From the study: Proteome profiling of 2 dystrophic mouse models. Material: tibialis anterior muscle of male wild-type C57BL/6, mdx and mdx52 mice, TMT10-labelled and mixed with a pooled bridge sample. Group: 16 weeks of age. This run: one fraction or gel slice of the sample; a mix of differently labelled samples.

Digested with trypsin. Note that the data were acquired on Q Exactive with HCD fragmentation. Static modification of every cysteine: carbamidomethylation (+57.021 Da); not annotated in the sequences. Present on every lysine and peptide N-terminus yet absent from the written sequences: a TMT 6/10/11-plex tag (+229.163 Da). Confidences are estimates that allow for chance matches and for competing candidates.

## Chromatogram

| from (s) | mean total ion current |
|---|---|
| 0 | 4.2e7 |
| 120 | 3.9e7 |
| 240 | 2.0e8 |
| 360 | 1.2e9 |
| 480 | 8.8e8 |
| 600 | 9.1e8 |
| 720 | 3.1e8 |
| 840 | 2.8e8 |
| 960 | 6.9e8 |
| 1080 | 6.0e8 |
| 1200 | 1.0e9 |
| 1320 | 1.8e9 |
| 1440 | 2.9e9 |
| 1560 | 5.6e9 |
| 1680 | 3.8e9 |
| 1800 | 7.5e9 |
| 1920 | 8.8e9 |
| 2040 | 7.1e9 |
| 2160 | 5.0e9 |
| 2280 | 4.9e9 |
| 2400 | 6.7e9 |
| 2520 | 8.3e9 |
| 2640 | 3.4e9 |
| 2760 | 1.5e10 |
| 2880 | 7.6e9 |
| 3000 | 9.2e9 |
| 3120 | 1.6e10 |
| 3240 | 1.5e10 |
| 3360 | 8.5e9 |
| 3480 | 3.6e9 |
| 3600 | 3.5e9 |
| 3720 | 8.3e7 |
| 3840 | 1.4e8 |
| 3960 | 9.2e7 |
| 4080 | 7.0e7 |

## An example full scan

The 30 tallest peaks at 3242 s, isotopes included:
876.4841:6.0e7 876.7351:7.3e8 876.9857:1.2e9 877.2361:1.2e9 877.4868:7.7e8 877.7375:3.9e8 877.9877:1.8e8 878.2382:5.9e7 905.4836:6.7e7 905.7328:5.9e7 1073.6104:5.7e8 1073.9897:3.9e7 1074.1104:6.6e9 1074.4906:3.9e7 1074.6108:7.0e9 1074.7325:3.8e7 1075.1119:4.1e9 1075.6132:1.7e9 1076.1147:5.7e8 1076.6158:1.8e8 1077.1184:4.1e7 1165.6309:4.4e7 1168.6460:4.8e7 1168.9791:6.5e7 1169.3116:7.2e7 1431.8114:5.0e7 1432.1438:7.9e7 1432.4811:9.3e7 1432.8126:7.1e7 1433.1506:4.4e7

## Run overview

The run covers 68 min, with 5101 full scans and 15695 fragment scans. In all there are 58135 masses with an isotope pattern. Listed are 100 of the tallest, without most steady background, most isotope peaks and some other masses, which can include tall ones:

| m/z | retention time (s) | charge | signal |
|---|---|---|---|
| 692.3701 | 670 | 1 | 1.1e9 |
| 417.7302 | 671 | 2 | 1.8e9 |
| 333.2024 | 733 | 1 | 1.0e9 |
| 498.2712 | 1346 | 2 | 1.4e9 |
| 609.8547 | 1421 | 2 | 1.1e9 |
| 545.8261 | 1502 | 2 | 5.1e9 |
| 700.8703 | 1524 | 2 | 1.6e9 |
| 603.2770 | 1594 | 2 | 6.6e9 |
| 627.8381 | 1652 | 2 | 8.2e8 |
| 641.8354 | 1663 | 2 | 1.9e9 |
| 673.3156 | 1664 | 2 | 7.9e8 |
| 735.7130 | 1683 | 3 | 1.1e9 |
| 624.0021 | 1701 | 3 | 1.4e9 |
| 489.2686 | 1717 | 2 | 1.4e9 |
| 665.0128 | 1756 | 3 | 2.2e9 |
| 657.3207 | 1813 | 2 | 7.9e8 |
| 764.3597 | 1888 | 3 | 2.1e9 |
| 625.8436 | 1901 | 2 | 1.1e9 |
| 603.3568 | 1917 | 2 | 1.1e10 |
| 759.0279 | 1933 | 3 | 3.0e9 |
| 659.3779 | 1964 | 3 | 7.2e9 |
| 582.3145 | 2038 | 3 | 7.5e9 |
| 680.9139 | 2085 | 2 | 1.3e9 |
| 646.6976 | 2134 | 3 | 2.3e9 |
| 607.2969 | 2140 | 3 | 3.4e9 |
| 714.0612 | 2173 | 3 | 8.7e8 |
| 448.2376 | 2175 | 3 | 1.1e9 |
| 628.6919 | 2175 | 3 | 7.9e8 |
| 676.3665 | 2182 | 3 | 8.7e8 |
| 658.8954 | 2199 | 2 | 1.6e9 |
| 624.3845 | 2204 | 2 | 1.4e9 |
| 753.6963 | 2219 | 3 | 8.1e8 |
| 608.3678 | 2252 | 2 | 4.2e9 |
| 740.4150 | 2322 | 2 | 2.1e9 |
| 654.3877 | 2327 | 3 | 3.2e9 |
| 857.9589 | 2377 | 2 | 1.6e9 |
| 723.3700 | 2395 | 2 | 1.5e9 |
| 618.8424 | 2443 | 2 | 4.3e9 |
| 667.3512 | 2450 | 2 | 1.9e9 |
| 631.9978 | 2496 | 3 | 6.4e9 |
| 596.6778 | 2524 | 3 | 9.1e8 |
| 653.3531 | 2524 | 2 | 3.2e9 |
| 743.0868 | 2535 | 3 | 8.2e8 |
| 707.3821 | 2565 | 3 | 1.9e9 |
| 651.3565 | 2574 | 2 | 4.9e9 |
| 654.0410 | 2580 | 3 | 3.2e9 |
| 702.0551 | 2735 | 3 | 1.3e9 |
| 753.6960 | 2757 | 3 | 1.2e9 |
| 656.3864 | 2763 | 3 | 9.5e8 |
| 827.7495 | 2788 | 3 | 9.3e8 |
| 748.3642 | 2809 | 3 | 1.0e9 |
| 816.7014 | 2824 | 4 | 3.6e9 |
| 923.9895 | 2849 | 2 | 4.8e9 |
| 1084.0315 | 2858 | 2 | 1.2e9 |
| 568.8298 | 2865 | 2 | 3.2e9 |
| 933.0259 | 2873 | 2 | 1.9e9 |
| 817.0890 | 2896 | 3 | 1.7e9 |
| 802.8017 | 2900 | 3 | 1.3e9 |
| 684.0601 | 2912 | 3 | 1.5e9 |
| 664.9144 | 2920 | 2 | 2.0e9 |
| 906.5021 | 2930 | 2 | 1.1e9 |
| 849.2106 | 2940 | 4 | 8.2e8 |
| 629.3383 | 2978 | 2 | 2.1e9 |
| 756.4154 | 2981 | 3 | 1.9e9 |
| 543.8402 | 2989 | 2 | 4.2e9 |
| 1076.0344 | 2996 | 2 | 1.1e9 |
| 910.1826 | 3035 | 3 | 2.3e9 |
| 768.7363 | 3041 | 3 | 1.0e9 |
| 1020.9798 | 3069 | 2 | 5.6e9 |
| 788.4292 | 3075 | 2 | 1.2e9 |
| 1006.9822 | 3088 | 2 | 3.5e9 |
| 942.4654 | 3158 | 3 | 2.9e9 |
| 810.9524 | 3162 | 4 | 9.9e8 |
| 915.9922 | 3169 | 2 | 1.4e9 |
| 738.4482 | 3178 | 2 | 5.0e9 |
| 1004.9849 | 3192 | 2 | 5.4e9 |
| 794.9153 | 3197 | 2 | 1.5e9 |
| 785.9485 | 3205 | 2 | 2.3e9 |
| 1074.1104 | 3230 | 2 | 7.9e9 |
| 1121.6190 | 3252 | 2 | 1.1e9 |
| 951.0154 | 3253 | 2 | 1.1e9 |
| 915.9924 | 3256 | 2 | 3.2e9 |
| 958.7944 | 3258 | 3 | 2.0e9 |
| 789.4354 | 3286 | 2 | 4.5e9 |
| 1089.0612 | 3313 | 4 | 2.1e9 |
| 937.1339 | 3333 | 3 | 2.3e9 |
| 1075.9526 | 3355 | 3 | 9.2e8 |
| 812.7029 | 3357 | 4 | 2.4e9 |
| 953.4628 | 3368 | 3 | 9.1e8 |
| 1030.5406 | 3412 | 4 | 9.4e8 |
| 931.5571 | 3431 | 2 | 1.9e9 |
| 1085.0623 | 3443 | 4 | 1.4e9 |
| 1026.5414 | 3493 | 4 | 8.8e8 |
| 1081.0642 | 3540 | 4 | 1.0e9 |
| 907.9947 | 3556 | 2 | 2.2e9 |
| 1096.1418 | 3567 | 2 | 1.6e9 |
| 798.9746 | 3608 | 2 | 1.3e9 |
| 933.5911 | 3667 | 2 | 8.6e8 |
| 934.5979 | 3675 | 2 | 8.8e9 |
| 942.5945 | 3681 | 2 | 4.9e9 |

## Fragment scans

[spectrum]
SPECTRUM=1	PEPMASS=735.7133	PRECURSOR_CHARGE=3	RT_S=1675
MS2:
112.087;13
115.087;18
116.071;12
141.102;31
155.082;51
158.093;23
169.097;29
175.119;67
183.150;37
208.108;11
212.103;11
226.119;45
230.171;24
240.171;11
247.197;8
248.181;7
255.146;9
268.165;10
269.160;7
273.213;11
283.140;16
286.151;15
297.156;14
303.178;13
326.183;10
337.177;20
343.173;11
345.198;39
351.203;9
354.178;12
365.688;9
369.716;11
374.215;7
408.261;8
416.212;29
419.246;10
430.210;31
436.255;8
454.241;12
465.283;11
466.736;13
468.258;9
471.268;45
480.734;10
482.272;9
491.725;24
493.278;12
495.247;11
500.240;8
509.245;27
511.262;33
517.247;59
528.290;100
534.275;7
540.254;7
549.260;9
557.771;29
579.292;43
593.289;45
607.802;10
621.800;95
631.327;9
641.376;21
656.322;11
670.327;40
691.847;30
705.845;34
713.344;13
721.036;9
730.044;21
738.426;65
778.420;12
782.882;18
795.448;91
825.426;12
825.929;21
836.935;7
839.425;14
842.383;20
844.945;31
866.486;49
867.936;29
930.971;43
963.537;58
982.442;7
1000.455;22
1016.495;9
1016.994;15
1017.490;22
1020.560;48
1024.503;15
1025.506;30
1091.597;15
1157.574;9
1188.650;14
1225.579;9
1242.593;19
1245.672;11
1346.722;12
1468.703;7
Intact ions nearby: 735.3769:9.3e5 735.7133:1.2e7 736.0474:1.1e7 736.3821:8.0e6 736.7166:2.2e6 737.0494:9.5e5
Peak assignments: {"175.119": "y1 +R", "303.178": "y3 +GA", "374.215": "y4 +A", "471.268": "y5 +P", "528.290": "y6 +G", "641.376": "y7 +I", "738.426": "y8 +P", "369.716": "y8^2", "795.448": "y9 +G", "866.486": "y10 +A", "963.537": "y11 +P", "482.272": "y11^2", "1020.560": "y12 +G", "1091.597": "y13 +A", "1188.650": "y14 +P", "1245.672": "y15 +G", "1346.722": "y16 +T", "844.945": "y19^2 +RGE", "930.971": "y21^2 +GD", "345.198": "b1 +N[Deamidated]", "517.247": "b3 +GD", "337.177": "b4^2 +R", "365.688": "b5^2 +G", "430.210": "b6^2 +E", "480.734": "b7^2 +T", "1017.490": "b8 +G", "509.245": "b8^2", "557.771": "b9^2 +P", "593.289": "b10^2 +A", "1242.593": "b11 +G", "621.800": "b11^2", "670.327": "b12^2 +P", "705.845": "b13^2 +A", "782.882": "b15^2 +GP", "839.425": "b16^2 +I", "867.936": "b17^2 +G", "158.093": "y1-NH3", "286.151": "y3-NH3", "454.241": "y5-NH3", "511.262": "y6-NH3", "778.420": "y9-NH3", "656.322": "b4-NH3", "713.344": "b5-NH3", "842.383": "b6-NH3", "1000.455": "b8-NH3", "500.240": "b8-H2O^2", "549.260": "b9-NH3^2", "730.044": "prec-NH3^3", "141.102": "internal PA-CO", "155.082": "internal GP", "169.097": "internal PA", "226.119": "internal GPA", "268.165": "internal GPI", "283.140": "internal GPAG", "297.156": "internal AGPA", "343.173": "internal RGE", "436.255": "internal PAGPI", "493.278": "internal PAGPIG", "112.087": "R-NH3 immonium", "230.171": "whole tag"}
Rank 1: N[Deamidated]GDRGETGPAGPAGPIGPAGAR
P(correct): 0.99

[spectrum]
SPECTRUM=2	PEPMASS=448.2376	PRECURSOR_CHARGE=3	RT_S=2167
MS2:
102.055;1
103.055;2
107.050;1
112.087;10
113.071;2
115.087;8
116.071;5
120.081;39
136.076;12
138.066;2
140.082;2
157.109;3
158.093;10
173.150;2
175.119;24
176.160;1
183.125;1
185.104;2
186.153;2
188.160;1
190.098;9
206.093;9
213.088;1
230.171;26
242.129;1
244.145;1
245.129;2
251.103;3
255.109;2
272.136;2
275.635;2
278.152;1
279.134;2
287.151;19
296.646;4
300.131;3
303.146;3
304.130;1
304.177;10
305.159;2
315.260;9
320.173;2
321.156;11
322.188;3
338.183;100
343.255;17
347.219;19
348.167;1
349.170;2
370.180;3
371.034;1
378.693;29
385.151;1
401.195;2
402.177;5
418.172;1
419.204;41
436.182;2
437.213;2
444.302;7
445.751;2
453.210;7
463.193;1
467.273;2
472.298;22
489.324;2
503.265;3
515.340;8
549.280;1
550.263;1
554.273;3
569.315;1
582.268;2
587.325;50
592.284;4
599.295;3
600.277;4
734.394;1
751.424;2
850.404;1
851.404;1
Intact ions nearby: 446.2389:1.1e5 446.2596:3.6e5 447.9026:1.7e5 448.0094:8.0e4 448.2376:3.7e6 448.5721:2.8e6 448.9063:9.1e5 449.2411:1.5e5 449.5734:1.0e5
Peak assignments: {"175.119": "y1 +R", "338.183": "y2 +Y", "453.210": "y3 +D", "305.159": "y4^2 +R", "378.693": "y5^2 +F", "343.255": "b1 +L", "472.298": "b2 +E", "587.325": "b3 +D", "734.394": "b4 +F", "445.751": "b5^2 +R", "503.265": "b6^2 +D", "157.109": "y1-H2O", "158.093": "y1-NH3", "320.173": "y2-H2O", "321.156": "y2-NH3", "436.182": "y3-NH3", "592.284": "y4-NH3", "296.646": "y4-NH3^2", "370.180": "y5-NH3^2", "569.315": "b3-H2O", "315.260": "a1", "444.302": "a2", "272.136": "internal RD", "304.177": "internal FR", "419.204": "internal DFR", "582.268": "internal FRDY", "102.055": "E immonium", "112.087": "R-NH3 immonium", "120.081": "F immonium", "136.076": "Y immonium", "230.171": "whole tag"}
Rank 1: LEDFRDYR
P(correct): 0.99

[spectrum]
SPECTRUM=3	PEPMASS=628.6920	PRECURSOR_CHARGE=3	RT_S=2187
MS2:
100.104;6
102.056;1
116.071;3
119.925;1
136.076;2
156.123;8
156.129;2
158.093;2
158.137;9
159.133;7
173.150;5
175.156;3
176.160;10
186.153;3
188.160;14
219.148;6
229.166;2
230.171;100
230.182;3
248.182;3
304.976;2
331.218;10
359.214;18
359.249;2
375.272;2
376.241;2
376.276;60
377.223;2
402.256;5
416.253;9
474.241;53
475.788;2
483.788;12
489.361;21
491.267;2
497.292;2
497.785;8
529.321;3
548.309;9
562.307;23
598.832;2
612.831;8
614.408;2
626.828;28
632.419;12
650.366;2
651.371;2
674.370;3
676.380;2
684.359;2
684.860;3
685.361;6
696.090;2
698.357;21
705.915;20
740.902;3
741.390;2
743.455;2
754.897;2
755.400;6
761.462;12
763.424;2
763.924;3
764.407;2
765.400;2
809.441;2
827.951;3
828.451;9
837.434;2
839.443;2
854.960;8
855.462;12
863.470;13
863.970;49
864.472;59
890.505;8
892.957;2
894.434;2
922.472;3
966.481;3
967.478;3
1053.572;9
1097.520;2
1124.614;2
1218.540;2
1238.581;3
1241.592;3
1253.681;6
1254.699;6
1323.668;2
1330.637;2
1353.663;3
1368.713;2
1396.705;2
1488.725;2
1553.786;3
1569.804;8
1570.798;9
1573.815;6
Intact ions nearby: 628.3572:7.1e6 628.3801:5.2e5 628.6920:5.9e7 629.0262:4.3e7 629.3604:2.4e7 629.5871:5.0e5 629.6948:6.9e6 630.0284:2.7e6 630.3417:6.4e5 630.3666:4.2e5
Peak assignments: {"376.276": "y1 +K", "489.361": "y2 +I", "632.419": "y3 +E[Methyl]", "761.462": "y4 +E", "890.505": "y5 +E", "1053.572": "y6 +Y", "705.915": "y7^2 +K", "763.424": "y8^2 +D", "359.214": "b1 +E", "474.241": "b2 +D", "416.253": "b3^2 +K", "497.785": "b4^2 +Y", "562.307": "b5^2 +E", "626.828": "b6^2 +E", "698.357": "b7^2 +E[Methyl]", "754.897": "b8^2 +I", "359.249": "y1-NH3", "614.408": "y3-H2O", "743.455": "y4-H2O", "331.218": "a1", "765.400": "internal DKYE", "102.056": "E immonium", "136.076": "Y immonium", "230.171": "whole tag", "763.924": "y8^2 M+1"}
Rank 1: EDKYEEE[Methyl]IK
P(correct): 0.90

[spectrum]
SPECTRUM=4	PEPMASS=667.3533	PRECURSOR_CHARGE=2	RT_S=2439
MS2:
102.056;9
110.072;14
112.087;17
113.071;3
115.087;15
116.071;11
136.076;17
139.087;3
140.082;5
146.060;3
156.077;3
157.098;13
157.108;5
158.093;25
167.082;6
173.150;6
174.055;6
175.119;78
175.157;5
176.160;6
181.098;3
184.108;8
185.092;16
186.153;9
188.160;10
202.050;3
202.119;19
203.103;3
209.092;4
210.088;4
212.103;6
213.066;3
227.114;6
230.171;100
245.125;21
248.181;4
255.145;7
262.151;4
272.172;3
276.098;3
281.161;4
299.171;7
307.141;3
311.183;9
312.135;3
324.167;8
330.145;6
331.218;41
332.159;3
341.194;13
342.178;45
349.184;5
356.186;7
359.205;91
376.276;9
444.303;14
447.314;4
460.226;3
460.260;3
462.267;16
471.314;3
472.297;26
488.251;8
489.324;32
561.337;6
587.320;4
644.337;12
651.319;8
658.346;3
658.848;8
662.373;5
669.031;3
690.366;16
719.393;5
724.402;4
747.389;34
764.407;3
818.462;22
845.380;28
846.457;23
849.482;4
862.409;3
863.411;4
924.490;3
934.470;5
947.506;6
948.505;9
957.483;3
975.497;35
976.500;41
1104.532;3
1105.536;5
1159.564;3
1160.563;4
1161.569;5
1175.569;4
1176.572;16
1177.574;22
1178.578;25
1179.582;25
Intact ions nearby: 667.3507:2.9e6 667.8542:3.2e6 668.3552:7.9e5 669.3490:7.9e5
Peak assignments: {"175.119": "y1 +R", "262.151": "y2 +S", "359.205": "y3 +P", "488.251": "y4 +E", "587.320": "y5 +V", "644.337": "y6 +G", "862.409": "y7 +W[Dioxidation]", "472.297": "b2 +EI", "690.366": "b3 +W[Dioxidation]", "747.389": "b4 +G", "846.457": "b5 +V", "975.497": "b6 +E", "157.108": "y1-H2O", "158.093": "y1-NH3", "245.125": "y2-NH3", "341.194": "y3-H2O", "342.178": "y3-NH3", "845.380": "y7-NH3", "957.483": "b6-H2O", "331.218": "a1", "444.303": "a2", "662.373": "a3", "719.393": "a4", "818.462": "a5", "947.506": "a6", "658.346": "prec-H2O^2", "157.098": "internal GV", "167.082": "internal PS-H2O", "185.092": "internal PS", "276.098": "internal W[Dioxidation]G", "332.159": "internal IW[Dioxidation]", "102.056": "E immonium", "112.087": "R-NH3 immonium", "230.171": "whole tag", "976.500": "b6 M+1"}
Rank 1: EIW[Dioxidation]GVEPSR
P(correct): 0.90

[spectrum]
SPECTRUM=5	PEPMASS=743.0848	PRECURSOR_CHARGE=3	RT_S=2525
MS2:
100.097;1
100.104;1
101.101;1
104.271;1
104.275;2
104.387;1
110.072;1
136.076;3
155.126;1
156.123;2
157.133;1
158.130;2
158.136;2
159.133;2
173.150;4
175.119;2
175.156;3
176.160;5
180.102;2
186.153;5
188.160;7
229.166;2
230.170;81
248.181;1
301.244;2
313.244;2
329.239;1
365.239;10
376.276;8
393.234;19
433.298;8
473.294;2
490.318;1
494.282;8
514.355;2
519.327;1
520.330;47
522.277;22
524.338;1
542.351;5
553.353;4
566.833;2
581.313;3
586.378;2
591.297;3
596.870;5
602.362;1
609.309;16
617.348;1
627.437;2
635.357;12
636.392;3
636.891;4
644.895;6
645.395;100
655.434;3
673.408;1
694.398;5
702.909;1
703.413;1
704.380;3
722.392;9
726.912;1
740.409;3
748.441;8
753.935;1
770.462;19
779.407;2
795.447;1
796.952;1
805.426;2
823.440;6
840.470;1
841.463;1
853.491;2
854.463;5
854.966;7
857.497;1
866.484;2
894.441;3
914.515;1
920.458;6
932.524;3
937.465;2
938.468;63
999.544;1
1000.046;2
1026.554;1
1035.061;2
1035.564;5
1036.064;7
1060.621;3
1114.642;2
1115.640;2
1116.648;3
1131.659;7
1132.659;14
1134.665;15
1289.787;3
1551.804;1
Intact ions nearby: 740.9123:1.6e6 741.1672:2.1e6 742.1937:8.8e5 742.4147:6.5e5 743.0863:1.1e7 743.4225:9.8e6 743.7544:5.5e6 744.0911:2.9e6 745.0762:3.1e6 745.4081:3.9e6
Peak assignments: {"376.276": "y1 +K", "433.298": "y2 +G", "520.330": "y3 +S", "635.357": "y4 +D", "748.441": "y5 +L", "553.353": "y6^2 +K", "596.870": "y7^2 +S", "1289.787": "y8 +P", "645.395": "y8^2", "702.909": "y9^2 +D", "853.491": "y12^2 +SLT", "393.234": "b1 +Y", "522.277": "b2 +E", "609.309": "b3 +S", "722.392": "b4 +L", "823.440": "b5 +T", "938.468": "b6 +D", "740.409": "b9^2 +PSK", "796.952": "b10^2 +L", "854.463": "b11^2 +D", "617.348": "y4-H2O", "636.392": "y8-H2O^2", "694.398": "y9-NH3^2", "591.297": "b3-H2O", "704.380": "b4-H2O", "805.426": "b5-H2O", "920.458": "b6-H2O", "365.239": "a1", "494.282": "a2", "581.313": "a3", "795.447": "a5", "524.338": "internal PSK-H2O", "542.351": "internal PSK", "586.378": "internal KLD", "655.434": "internal PSKL", "673.408": "internal SKLD", "770.462": "internal PSKLD", "857.497": "internal PSKLDS", "136.076": "Y immonium", "230.170": "whole tag", "636.891": "y8-H2O^2 M+1", "703.413": "y9^2 M+1", "854.966": "b11^2 M+1"}
Rank 1: YESLTDPSKLDSGK
P(correct): 0.99

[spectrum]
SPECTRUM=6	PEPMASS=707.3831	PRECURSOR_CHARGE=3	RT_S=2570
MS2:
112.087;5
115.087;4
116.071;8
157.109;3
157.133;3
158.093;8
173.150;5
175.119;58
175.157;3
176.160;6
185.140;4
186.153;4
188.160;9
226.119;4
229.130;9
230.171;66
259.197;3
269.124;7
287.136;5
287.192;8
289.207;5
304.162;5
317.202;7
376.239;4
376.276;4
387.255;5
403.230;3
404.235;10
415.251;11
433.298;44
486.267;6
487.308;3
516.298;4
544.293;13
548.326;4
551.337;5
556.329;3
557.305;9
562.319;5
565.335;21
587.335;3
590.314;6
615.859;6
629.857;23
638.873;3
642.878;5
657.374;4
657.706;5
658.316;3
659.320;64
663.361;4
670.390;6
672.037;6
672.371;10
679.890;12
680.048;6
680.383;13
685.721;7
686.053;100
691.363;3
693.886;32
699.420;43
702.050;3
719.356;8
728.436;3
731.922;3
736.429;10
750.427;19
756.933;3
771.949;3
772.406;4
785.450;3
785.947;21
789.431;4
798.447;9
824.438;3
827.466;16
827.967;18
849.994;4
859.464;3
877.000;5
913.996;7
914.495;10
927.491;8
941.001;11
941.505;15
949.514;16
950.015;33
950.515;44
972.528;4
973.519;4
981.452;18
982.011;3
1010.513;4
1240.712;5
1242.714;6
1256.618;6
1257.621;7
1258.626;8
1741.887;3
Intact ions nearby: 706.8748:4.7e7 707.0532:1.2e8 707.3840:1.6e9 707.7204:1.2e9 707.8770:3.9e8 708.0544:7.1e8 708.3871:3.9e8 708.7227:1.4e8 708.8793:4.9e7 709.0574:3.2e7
Peak assignments: {"175.119": "y1 +R", "304.162": "y2 +E", "403.230": "y3 +V", "287.192": "b1 +G", "415.251": "b2 +Q", "544.293": "b3 +E", "659.320": "b4 +D", "772.406": "b5 +L", "565.335": "b6^2 +K", "629.857": "b7^2 +E", "693.886": "b8^2 +Q", "750.427": "b9^2 +L", "785.947": "b10^2 +A", "859.464": "b11^2 +M[Oxidation]", "973.519": "b13^2 +VE", "157.109": "y1-H2O", "158.093": "y1-NH3", "287.136": "y2-NH3", "486.267": "y4-CH4SO", "557.305": "y5-CH4SO", "670.390": "y6-CH4SO", "798.447": "y7-CH4SO", "927.491": "y8-CH4SO", "556.329": "b6-H2O^2", "259.197": "a1", "387.255": "a2", "516.298": "a3", "686.053": "prec-CH4SO^3", "112.087": "R-NH3 immonium", "230.171": "whole tag"}
Rank 1: GQEDLKEQLAM[Oxidation]VER
P(correct): 0.90

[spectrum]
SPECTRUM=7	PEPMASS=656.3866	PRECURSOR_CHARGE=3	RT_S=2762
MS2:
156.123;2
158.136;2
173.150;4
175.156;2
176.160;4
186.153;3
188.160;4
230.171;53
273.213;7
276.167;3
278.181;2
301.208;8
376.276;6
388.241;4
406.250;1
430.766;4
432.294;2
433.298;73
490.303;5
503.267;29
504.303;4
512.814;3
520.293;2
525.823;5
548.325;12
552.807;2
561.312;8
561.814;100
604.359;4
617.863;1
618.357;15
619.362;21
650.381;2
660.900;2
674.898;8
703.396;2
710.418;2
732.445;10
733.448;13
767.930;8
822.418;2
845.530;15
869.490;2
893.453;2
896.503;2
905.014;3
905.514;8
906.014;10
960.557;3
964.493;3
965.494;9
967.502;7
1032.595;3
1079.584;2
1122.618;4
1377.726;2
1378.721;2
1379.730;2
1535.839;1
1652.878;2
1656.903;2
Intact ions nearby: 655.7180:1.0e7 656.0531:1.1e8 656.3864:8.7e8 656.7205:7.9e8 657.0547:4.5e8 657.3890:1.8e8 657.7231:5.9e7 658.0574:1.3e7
Peak assignments: {"376.276": "y1 +K", "433.298": "y2 +G", "548.325": "y3 +D", "619.362": "y4 +A", "732.445": "y5 +I", "845.530": "y6 +I", "960.557": "y7 +D", "301.208": "b1 +A", "388.241": "b2 +S", "503.267": "b3 +D", "430.766": "b4^2 +K", "504.303": "b5^2 +F", "1122.618": "b6 +D", "561.814": "b6^2", "618.357": "b7^2 +I", "674.898": "b8^2 +I", "710.418": "b9^2 +A", "767.930": "b10^2 +D", "552.807": "b6-H2O^2", "273.213": "a1", "650.381": "prec-H2O^3", "733.448": "internal KFDI", "230.171": "whole tag"}
Rank 1: ASDKFDIIADGK
P(correct): 0.99

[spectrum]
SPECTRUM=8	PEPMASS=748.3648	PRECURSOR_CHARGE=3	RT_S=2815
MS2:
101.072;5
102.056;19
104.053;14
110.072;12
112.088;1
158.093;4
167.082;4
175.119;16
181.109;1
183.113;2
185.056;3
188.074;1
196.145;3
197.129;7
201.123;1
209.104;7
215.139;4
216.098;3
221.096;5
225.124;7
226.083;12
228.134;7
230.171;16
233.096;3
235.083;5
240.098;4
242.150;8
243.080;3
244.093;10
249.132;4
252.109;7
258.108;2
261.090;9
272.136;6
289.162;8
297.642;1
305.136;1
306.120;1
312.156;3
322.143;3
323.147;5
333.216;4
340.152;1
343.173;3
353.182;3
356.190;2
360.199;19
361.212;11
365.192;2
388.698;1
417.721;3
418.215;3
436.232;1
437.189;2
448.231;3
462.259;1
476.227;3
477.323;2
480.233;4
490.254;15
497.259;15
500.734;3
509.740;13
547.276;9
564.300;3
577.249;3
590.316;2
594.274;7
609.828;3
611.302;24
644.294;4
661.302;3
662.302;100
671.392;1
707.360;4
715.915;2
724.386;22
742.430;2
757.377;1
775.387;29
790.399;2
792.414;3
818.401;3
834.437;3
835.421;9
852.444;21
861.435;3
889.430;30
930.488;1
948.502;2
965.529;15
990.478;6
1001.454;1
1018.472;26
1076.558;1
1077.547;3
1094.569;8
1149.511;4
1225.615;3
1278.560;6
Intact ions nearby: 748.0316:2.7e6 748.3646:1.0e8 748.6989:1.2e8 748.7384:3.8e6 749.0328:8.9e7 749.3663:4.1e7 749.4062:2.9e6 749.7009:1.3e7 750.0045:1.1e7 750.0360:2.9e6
Peak assignments: {"175.119": "y1 +R", "289.162": "y2 +N", "360.199": "y3 +A", "497.259": "y4 +H", "249.132": "y4^2", "611.302": "y5 +N", "724.386": "y6 +L", "852.444": "y7 +Q", "965.529": "y8 +I", "1094.569": "y9 +E", "1225.615": "y10 +M", "361.212": "b1 +M", "490.254": "b2 +E", "547.276": "b3 +G", "662.302": "b4 +D", "775.387": "b5 +L", "889.430": "b6 +N", "1018.472": "b7 +E", "1149.511": "b8 +M", "1278.560": "b9 +E", "158.093": "y1-NH3", "272.136": "y2-NH3", "343.173": "y3-NH3", "480.233": "y4-NH3", "594.274": "y5-NH3", "297.642": "y5-NH3^2", "707.360": "y6-NH3", "835.421": "y7-NH3", "418.215": "y7-NH3^2", "948.502": "y8-NH3", "1076.558": "y9-H2O", "1077.547": "y9-NH3", "644.294": "b4-H2O", "757.377": "b5-H2O", "1001.454": "b7-NH3", "333.216": "a1", "462.259": "a2", "861.435": "a6", "990.478": "a7", "181.109": "internal HA-CO", "209.104": "internal HA", "216.098": "internal NE-CO", "226.083": "internal NE-H2O", "228.134": "internal LN", "233.096": "internal EM-CO", "242.150": "internal IQ", "243.080": "internal EM-H2O", "244.093": "internal NE", "252.109": "internal NH", "261.090": "internal EM", "323.147": "internal NHA", "365.192": "internal LNH", "436.232": "internal LNHA", "437.189": "internal NHAN", "101.072": "Q immonium", "102.056": "E immonium", "104.053": "M immonium", "110.072": "H immonium", "112.088": "R-NH3 immonium", "230.171": "whole tag"}
Rank 1: MEGDLNEMEIQLNHANR
P(correct): 0.99

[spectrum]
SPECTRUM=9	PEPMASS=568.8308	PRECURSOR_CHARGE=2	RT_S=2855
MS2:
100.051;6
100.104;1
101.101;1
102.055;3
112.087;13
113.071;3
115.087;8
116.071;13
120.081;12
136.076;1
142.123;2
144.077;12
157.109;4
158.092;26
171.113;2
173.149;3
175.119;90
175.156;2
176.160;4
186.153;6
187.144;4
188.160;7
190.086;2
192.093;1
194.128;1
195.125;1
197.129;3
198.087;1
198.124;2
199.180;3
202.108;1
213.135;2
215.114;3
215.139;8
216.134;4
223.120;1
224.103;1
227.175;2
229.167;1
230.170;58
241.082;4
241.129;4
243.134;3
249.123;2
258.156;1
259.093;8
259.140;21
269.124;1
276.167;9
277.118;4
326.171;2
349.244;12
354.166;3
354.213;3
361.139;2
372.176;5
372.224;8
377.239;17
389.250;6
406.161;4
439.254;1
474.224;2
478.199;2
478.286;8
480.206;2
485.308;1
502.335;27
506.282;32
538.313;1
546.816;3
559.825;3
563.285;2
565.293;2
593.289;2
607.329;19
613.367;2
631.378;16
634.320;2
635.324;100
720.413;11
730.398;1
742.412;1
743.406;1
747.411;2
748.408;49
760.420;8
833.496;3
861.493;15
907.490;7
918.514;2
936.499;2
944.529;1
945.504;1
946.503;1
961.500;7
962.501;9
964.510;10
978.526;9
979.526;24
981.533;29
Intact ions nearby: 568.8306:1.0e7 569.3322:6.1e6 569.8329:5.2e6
Peak assignments: {"175.119": "y1 +R", "276.167": "y2 +T", "389.250": "y3 +L", "502.335": "y4 +I", "631.378": "y5 +E", "760.420": "y6 +E", "377.239": "b1 +F", "506.282": "b2 +E", "635.324": "b3 +E", "748.408": "b4 +I", "861.493": "b5 +L", "157.109": "y1-H2O", "158.092": "y1-NH3", "258.156": "y2-H2O", "259.140": "y2-NH3", "372.224": "y3-NH3", "485.308": "y4-NH3", "613.367": "y5-H2O", "742.412": "y6-H2O", "730.398": "b4-H2O", "944.529": "b6-H2O", "349.244": "a1", "478.286": "a2", "607.329": "a3", "720.413": "a4", "833.496": "a5", "559.825": "prec-H2O^2", "187.144": "internal LT-CO", "197.129": "internal LT-H2O", "199.180": "internal IL-CO", "215.139": "internal LT", "227.175": "internal IL", "241.082": "internal EE-H2O", "243.134": "internal EI", "259.093": "internal EE", "354.166": "internal EEI-H2O", "372.176": "internal EEI", "102.055": "E immonium", "112.087": "R-NH3 immonium", "120.081": "F immonium", "230.170": "whole tag"}
Rank 1: FEEILTR
P(correct): 0.99

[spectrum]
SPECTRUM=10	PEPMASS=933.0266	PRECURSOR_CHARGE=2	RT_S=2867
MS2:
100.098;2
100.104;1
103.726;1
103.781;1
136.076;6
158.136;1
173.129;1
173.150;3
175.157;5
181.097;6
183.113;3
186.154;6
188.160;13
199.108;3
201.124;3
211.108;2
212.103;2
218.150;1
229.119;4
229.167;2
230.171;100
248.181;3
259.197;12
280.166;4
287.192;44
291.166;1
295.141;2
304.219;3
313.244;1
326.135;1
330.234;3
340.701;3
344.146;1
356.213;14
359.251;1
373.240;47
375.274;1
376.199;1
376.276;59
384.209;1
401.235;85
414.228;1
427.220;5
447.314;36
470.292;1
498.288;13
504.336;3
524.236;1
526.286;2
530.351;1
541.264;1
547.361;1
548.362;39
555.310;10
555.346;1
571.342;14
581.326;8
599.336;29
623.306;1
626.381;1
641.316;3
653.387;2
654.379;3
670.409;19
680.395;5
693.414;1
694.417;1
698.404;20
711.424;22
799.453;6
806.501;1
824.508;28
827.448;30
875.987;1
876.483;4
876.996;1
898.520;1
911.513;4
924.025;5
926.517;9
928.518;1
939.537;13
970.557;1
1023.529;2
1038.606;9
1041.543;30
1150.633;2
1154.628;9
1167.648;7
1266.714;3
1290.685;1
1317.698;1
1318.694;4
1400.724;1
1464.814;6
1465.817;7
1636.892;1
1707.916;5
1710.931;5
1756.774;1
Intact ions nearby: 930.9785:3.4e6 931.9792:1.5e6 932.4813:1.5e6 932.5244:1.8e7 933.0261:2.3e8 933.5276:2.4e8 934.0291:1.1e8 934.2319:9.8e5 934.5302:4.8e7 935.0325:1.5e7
Peak assignments: {"376.276": "y1 +K", "447.314": "y2 +A", "548.362": "y3 +T", "711.424": "y4 +Y", "824.508": "y5 +L", "939.537": "y6 +D", "1038.606": "y7 +V", "1167.648": "y8 +E", "1266.714": "y9 +V", "1464.814": "y11 +PT", "287.192": "b1 +G", "401.235": "b2 +N", "498.288": "b3 +P", "599.336": "b4 +T", "698.404": "b5 +V", "827.448": "b6 +E", "926.517": "b7 +V", "1041.543": "b8 +D", "1154.628": "b9 +L", "1317.698": "b10 +Y", "359.251": "y1-NH3", "530.351": "y3-H2O", "693.414": "y4-H2O", "806.501": "y5-H2O", "384.209": "b2-NH3", "581.326": "b4-H2O", "680.395": "b5-H2O", "1023.529": "b8-H2O", "1400.724": "b11-H2O", "259.197": "a1", "373.240": "a2", "470.292": "a3", "571.342": "a4", "670.409": "a5", "799.453": "a6", "898.520": "a7", "924.025": "prec-H2O^2", "173.129": "internal TV-CO", "181.097": "internal PT-H2O", "183.113": "internal TV-H2O", "199.108": "internal PT", "201.124": "internal TV", "211.108": "internal VE-H2O", "212.103": "internal NP", "229.119": "internal VE", "326.135": "internal EVD-H2O", "344.146": "internal EVD", "427.220": "internal PTVE", "526.286": "internal PTVEV", "641.316": "internal PTVEVD", "136.076": "Y immonium", "230.171": "whole tag", "1465.817": "y11 M+1"}
Rank 1: GNPTVEVDLYTAK
P(correct): 0.99

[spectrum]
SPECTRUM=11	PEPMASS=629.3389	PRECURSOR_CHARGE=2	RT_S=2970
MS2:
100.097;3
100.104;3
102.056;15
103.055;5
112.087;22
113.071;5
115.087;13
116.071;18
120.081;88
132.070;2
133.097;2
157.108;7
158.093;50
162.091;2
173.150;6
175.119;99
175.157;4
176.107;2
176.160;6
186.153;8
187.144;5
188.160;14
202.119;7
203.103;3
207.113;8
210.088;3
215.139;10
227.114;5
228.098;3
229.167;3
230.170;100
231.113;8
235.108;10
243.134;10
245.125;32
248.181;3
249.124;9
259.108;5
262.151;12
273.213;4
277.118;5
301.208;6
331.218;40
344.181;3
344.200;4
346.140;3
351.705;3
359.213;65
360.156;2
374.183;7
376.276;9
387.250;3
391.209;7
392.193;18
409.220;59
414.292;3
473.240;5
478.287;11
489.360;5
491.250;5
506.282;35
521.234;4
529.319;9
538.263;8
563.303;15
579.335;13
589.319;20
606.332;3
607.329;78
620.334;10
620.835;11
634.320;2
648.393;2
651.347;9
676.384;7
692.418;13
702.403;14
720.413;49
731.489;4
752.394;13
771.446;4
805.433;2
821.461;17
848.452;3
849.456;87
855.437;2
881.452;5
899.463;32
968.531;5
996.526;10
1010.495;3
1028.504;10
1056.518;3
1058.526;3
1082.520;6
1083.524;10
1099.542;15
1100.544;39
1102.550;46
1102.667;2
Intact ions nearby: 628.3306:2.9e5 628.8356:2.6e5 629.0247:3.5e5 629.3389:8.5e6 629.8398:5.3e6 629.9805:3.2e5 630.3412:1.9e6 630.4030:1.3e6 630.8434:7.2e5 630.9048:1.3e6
Peak assignments: {"175.119": "y1 +R", "262.151": "y2 +S", "409.220": "y3 +F", "538.263": "y4 +E", "651.347": "y5 +L", "752.394": "y6 +T", "899.463": "y7 +F", "359.213": "b1 +E", "506.282": "b2 +F", "607.329": "b3 +T", "720.413": "b4 +L", "849.456": "b5 +E", "996.526": "b6 +F", "157.108": "y1-H2O", "158.093": "y1-NH3", "245.125": "y2-NH3", "391.209": "y3-H2O", "392.193": "y3-NH3", "521.234": "y4-NH3", "634.320": "y5-NH3", "881.452": "y7-H2O", "589.319": "b3-H2O", "702.403": "b4-H2O", "331.218": "a1", "478.287": "a2", "579.335": "a3", "692.418": "a4", "821.461": "a5", "968.531": "a6", "620.334": "prec-H2O^2", "187.144": "internal TL-CO", "207.113": "internal FS-CO", "215.139": "internal TL", "231.113": "internal FT-H2O", "235.108": "internal FS", "243.134": "internal LE", "249.124": "internal FT", "259.108": "internal EF-H2O", "277.118": "internal EF", "344.181": "internal TLE", "491.250": "internal FTLE", "102.056": "E immonium", "112.087": "R-NH3 immonium", "120.081": "F immonium", "230.170": "whole tag", "620.835": "prec-H2O^2 M+1"}
Rank 1: EFTLEFSR
P(correct): 0.99

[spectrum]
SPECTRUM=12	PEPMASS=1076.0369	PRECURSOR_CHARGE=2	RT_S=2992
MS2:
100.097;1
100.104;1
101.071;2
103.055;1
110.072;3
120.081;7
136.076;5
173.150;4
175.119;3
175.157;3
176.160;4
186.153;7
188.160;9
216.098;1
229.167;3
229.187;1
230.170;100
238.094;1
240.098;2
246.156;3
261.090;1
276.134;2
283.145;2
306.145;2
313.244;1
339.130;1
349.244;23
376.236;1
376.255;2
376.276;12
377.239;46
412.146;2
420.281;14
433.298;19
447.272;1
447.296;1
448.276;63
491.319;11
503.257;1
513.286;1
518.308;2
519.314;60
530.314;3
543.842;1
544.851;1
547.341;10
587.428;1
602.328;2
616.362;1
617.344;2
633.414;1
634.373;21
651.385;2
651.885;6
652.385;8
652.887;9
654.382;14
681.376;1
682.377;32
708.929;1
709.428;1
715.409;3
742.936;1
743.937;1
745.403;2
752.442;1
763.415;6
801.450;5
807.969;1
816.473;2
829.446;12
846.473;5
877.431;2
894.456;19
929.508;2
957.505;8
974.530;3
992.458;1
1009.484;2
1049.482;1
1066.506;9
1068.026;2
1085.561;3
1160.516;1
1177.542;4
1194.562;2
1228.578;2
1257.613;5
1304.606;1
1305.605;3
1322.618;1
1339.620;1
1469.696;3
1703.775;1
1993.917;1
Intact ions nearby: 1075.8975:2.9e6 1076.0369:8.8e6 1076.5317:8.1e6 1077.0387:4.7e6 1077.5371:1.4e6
Peak assignments: {"376.276": "y1 +K", "433.298": "y2 +G", "547.341": "y3 +N", "634.373": "y4 +S", "763.415": "y5 +E", "894.456": "y6 +M", "1009.484": "y7 +D", "1066.506": "y8 +G", "1194.562": "y9 +Q", "1322.618": "y10 +Q", "1469.696": "y11 +F", "377.239": "b1 +F", "448.276": "b2 +A", "519.314": "b3 +A", "682.377": "b4 +Y", "829.446": "b5 +F", "957.505": "b6 +Q", "1085.561": "b7 +Q", "1257.613": "b9 +GD", "530.314": "y3-NH3", "616.362": "y4-H2O", "617.344": "y4-NH3", "745.403": "y5-H2O", "877.431": "y6-NH3", "992.458": "y7-NH3", "1049.482": "y8-NH3", "1177.542": "y9-NH3", "1304.606": "y10-H2O", "1305.605": "y10-NH3", "349.244": "a1", "420.281": "a2", "491.319": "a3", "654.382": "a4", "801.450": "a5", "929.508": "a6", "261.090": "internal ME", "276.134": "internal FQ", "306.145": "internal AAY", "101.071": "Q immonium", "120.081": "F immonium", "136.076": "Y immonium", "230.170": "whole tag"}
Rank 1: FAAYFQQGDMESNGK
P(correct): 0.99

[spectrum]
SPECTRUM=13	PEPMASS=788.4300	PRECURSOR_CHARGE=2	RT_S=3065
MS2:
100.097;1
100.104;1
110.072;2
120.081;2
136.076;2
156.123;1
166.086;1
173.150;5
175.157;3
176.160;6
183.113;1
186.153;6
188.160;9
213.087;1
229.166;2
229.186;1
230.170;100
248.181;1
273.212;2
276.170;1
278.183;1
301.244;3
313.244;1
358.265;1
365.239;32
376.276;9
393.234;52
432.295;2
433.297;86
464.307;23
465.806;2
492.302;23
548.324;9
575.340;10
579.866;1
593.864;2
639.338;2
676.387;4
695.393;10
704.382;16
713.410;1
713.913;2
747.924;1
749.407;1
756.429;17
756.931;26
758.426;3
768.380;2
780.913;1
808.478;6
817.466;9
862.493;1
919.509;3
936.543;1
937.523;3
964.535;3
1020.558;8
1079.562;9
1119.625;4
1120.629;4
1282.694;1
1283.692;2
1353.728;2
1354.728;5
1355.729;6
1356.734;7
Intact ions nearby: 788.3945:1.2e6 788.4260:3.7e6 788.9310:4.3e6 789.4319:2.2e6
Peak assignments: {"376.276": "y1 +K", "433.297": "y2 +G", "548.324": "y3 +D", "695.393": "y4 +F", "808.478": "y5 +L", "937.523": "y6 +E", "393.234": "b1 +Y", "492.302": "b2 +V", "639.338": "b3 +M[Oxidation]", "768.380": "b4 +E", "358.265": "y1-H2O", "919.509": "y6-H2O", "1020.558": "y7-CH4SO", "1119.625": "y8-CH4SO", "575.340": "b3-CH4SO", "704.382": "b4-CH4SO", "817.466": "b5-CH4SO", "964.535": "b6-CH4SO", "1079.562": "b7-CH4SO", "365.239": "a1", "464.307": "a2", "756.429": "prec-CH4SO^2", "120.081": "F immonium", "136.076": "Y immonium", "230.170": "whole tag", "756.931": "prec-CH4SO^2 M+1", "1120.629": "y8-CH4SO M+1"}
Rank 1: YVM[Oxidation]ELFDGK
P(correct): 0.99

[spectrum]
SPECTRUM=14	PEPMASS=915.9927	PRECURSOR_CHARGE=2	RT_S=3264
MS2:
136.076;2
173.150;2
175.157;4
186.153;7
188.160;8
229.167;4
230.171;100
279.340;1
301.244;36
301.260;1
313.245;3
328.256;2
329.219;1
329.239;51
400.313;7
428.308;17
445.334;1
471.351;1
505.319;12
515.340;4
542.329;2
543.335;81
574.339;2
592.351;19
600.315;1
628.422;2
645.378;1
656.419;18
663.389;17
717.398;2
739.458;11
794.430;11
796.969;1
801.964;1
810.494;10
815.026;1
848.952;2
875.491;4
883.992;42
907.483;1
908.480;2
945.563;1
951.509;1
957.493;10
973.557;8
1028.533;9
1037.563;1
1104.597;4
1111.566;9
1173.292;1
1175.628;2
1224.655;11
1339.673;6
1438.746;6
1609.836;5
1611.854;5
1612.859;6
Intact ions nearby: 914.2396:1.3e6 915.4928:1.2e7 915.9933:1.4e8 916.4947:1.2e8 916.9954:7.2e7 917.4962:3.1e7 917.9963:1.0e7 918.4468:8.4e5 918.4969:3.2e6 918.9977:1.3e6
Peak assignments: {"505.319": "y2 +KE", "592.351": "y3 +S", "663.389": "y4 +A", "794.430": "y5 +M", "957.493": "y6 +Y", "1028.533": "y7 +A", "329.239": "b1 +V", "428.308": "b2 +V", "543.335": "b3 +D", "656.419": "b4 +L", "1037.563": "b7 +M[Oxidation]AY", "574.339": "y3-H2O", "645.378": "y4-H2O", "1111.566": "y8-CH4SO", "1224.655": "y9-CH4SO", "1339.673": "y10-CH4SO", "1438.746": "y11-CH4SO", "739.458": "b5-CH4SO", "810.494": "b6-CH4SO", "973.557": "b7-CH4SO", "1104.597": "b8-CH4SO", "1175.628": "b9-CH4SO", "301.244": "a1", "400.313": "a2", "515.340": "a3", "628.422": "a4", "883.992": "prec-CH4SO^2", "907.483": "prec-NH3^2", "136.076": "Y immonium", "230.171": "whole tag"}
Rank 1: VVDLM[Oxidation]AYMASKE
P(correct): 0.99

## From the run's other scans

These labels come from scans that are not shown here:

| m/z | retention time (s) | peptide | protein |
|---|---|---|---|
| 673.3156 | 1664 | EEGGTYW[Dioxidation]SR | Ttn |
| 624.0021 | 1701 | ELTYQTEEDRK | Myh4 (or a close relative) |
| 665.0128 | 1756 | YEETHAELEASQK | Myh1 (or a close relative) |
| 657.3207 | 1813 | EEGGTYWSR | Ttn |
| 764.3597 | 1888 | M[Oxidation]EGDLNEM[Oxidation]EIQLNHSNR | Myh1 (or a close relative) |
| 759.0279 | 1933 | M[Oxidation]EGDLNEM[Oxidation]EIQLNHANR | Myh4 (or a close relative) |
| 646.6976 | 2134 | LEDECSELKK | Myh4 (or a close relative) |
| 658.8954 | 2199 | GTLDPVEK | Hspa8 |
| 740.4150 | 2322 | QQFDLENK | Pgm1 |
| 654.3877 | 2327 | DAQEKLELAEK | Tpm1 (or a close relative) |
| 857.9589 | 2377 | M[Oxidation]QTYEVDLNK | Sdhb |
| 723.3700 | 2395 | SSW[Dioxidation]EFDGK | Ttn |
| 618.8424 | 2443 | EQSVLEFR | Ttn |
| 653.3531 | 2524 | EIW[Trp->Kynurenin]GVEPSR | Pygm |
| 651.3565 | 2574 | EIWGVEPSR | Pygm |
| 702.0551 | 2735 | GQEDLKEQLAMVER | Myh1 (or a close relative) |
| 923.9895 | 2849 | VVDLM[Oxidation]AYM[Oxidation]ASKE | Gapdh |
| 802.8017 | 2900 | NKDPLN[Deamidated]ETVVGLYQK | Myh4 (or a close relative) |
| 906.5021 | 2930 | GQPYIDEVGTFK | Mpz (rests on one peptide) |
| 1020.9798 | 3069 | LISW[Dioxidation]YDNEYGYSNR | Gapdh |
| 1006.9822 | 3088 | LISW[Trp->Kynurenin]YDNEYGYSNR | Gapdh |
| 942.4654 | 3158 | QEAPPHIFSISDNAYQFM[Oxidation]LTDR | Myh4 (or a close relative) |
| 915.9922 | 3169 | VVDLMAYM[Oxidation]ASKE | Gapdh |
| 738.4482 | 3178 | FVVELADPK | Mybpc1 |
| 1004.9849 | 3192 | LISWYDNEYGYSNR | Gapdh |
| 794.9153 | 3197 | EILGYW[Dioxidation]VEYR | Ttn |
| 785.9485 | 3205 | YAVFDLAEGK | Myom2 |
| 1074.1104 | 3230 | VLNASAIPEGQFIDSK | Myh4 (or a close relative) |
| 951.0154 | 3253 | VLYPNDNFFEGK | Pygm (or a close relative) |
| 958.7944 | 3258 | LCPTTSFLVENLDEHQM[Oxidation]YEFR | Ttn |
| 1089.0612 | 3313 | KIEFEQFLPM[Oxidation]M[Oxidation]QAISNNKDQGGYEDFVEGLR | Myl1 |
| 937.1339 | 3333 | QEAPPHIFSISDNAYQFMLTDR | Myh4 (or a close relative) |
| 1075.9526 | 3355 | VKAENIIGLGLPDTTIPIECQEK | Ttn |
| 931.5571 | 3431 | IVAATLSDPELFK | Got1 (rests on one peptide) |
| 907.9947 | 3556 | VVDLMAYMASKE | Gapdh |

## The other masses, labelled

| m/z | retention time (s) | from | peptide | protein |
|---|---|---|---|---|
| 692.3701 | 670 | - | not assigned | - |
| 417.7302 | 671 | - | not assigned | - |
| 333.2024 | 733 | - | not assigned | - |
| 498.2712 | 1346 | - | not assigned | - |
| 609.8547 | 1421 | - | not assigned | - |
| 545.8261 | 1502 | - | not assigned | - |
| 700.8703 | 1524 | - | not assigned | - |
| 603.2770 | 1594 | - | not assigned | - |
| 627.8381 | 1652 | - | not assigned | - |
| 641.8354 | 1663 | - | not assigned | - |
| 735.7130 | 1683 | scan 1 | N[Deamidated]GDRGETGPAGPAGPIGPAGAR | Col1a1 |
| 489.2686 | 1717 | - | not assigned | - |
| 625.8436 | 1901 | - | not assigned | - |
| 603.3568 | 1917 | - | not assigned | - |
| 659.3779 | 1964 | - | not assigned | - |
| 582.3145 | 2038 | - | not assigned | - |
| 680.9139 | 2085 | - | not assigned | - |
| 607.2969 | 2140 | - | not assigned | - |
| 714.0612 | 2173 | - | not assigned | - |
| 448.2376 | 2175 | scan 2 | LEDFRDYR | Actn3 (or a close relative) |
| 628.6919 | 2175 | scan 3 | EDKYEEE[Methyl]IK | Tpm2 (or a close relative) |
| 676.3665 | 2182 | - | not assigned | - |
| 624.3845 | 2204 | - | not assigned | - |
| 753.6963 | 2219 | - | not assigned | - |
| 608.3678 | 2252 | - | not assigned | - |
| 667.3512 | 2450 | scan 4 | EIW[Dioxidation]GVEPSR | Pygm |
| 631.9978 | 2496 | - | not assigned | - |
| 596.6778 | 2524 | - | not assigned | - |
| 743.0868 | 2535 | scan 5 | YESLTDPSKLDSGK | Hsp90ab1 (or a close relative) |
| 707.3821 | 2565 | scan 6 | GQEDLKEQLAM[Oxidation]VER | Myh1 (or a close relative) |
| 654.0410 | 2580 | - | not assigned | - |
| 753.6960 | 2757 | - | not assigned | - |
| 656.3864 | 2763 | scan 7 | ASDKFDIIADGK | Ttn |
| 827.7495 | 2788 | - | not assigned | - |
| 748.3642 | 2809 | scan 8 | MEGDLNEMEIQLNHANR | Myh4 (or a close relative) |
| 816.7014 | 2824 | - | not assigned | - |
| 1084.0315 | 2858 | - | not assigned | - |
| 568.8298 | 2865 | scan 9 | FEEILTR | Ckm |
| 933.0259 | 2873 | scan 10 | GNPTVEVDLYTAK | Eno1 (or a close relative) |
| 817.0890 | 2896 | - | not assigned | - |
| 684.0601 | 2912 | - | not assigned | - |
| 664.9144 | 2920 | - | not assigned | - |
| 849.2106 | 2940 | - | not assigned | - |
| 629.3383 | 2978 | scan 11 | EFTLEFSR | Atp2a1 (or a close relative) |
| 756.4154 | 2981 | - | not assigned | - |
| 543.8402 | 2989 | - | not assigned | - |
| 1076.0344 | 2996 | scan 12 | FAAYFQQGDMESNGK | Gpi |
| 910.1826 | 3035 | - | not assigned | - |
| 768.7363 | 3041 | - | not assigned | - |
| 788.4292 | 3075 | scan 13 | YVM[Oxidation]ELFDGK | Myom1 |
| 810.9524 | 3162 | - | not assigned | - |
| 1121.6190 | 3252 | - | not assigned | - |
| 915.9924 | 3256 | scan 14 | VVDLM[Oxidation]AYMASKE | Gapdh |
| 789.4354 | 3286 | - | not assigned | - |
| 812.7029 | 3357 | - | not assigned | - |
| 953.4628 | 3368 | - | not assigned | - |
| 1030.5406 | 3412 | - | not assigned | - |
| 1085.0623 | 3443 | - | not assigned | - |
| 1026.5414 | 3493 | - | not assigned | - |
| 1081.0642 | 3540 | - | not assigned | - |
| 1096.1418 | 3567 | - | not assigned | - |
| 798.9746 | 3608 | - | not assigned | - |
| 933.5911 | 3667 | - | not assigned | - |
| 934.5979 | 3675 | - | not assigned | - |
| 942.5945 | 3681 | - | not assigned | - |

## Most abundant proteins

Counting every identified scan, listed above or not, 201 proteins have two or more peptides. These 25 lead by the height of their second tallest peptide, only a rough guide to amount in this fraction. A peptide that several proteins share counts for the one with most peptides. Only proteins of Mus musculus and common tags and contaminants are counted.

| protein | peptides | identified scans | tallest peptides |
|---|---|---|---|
| Glyceraldehyde-3-phosphate dehydrogenase (Gapdh, P16858) | 3 | 35 | 5.6e9 4.8e9 1.8e8 |
| Myosin-4 (Myh4, Q5SX39) | 101 | 215 | 7.9e9 3.0e9 2.9e9 |
| Myosin-1 (Myh1, Q5SX40) | 25 | 61 | 2.2e9 2.1e9 1.9e9 |
| Titin (Ttn, A2ASS6) | 178 | 248 | 4.3e9 2.0e9 1.5e9 |
| Creatine kinase M-type (Ckm, P07310) | 10 | 21 | 3.2e9 1.6e9 2.7e8 |
| Heat shock cognate 71 kDa protein (Hspa8, P63017) | 7 | 11 | 3.9e9 1.6e9 9.5e8 |
| Glycogen phosphorylase, muscle form (Pygm, Q9WUB3) | 18 | 40 | 4.9e9 1.1e9 6.8e7 |
| Actin, alpha skeletal muscle (Acta1, P68134) | 12 | 24 | 6.7e8 6.5e8 1.8e8 |
| Sarcoplasmic/endoplasmic reticulum calcium ATPase 1 (Atp2a1, Q8R429) | 21 | 35 | 2.1e9 6.1e8 1.9e8 |
| Tropomyosin beta chain (Tpm2, P58774) | 22 | 48 | 7.9e8 5.3e8 3.0e8 |
| Myomesin-1 (Myom1, Q62234) | 14 | 24 | 1.2e9 5.3e8 4.1e7 |
| Myosin light chain 1/3, skeletal muscle isoform (Myl1, P05977) | 10 | 24 | 2.1e9 5.3e8 4.1e8 |
| Keratin, type I cytoskeletal 10 (KRT10, P13645, Homo sapiens), a common contaminant | 3 | 5 | 3.4e8 2.9e8 8.3e6 |
| Myosin regulatory light chain 11 (Myl11, P97457) | 12 | 25 | 2.8e8 2.4e8 1.4e8 |
| Small ribosomal subunit protein RACK1 (Rack1, P68040) | 2 | 2 | 2.5e8 2.3e8 |
| Alpha-actinin-3 (Actn3, O88990) | 17 | 21 | 1.1e9 2.2e8 6.8e7 |
| Fructose-bisphosphate aldolase A (Aldoa, P05064) | 10 | 15 | 4.7e8 2.0e8 9.8e7 |
| Voltage-dependent calcium channel subunit alpha-2/delta-1 (Cacna2d1, O08532) | 2 | 6 | 2.1e8 1.8e8 |
| Ryanodine receptor 1 (Ryr1, E9PZQ0) | 8 | 12 | 4.8e8 1.6e8 3.3e7 |
| Trifunctional enzyme subunit alpha, mitochondrial (Hadha, Q8BMS1) | 5 | 11 | 2.0e8 1.6e8 1.8e7 |
| Tropomyosin alpha-1 chain (Tpm1, P58771) | 14 | 19 | 3.2e9 1.3e8 1.1e8 |
| Collagen alpha-1(I) chain (Col1a1, P11087) | 5 | 14 | 1.1e9 1.1e8 2.8e6 |
| L-lactate dehydrogenase A chain (Ldha, P06151) | 6 | 11 | 2.8e8 1.1e8 9.1e7 |
| Heat shock protein HSP 90-beta (Hsp90ab1, P11499) | 6 | 6 | 8.2e8 1.1e8 7.5e6 |
| AHNAK nucleoprotein (Ahnak, E9Q616) | 12 | 16 | 5.2e8 1.0e8 8.9e7 |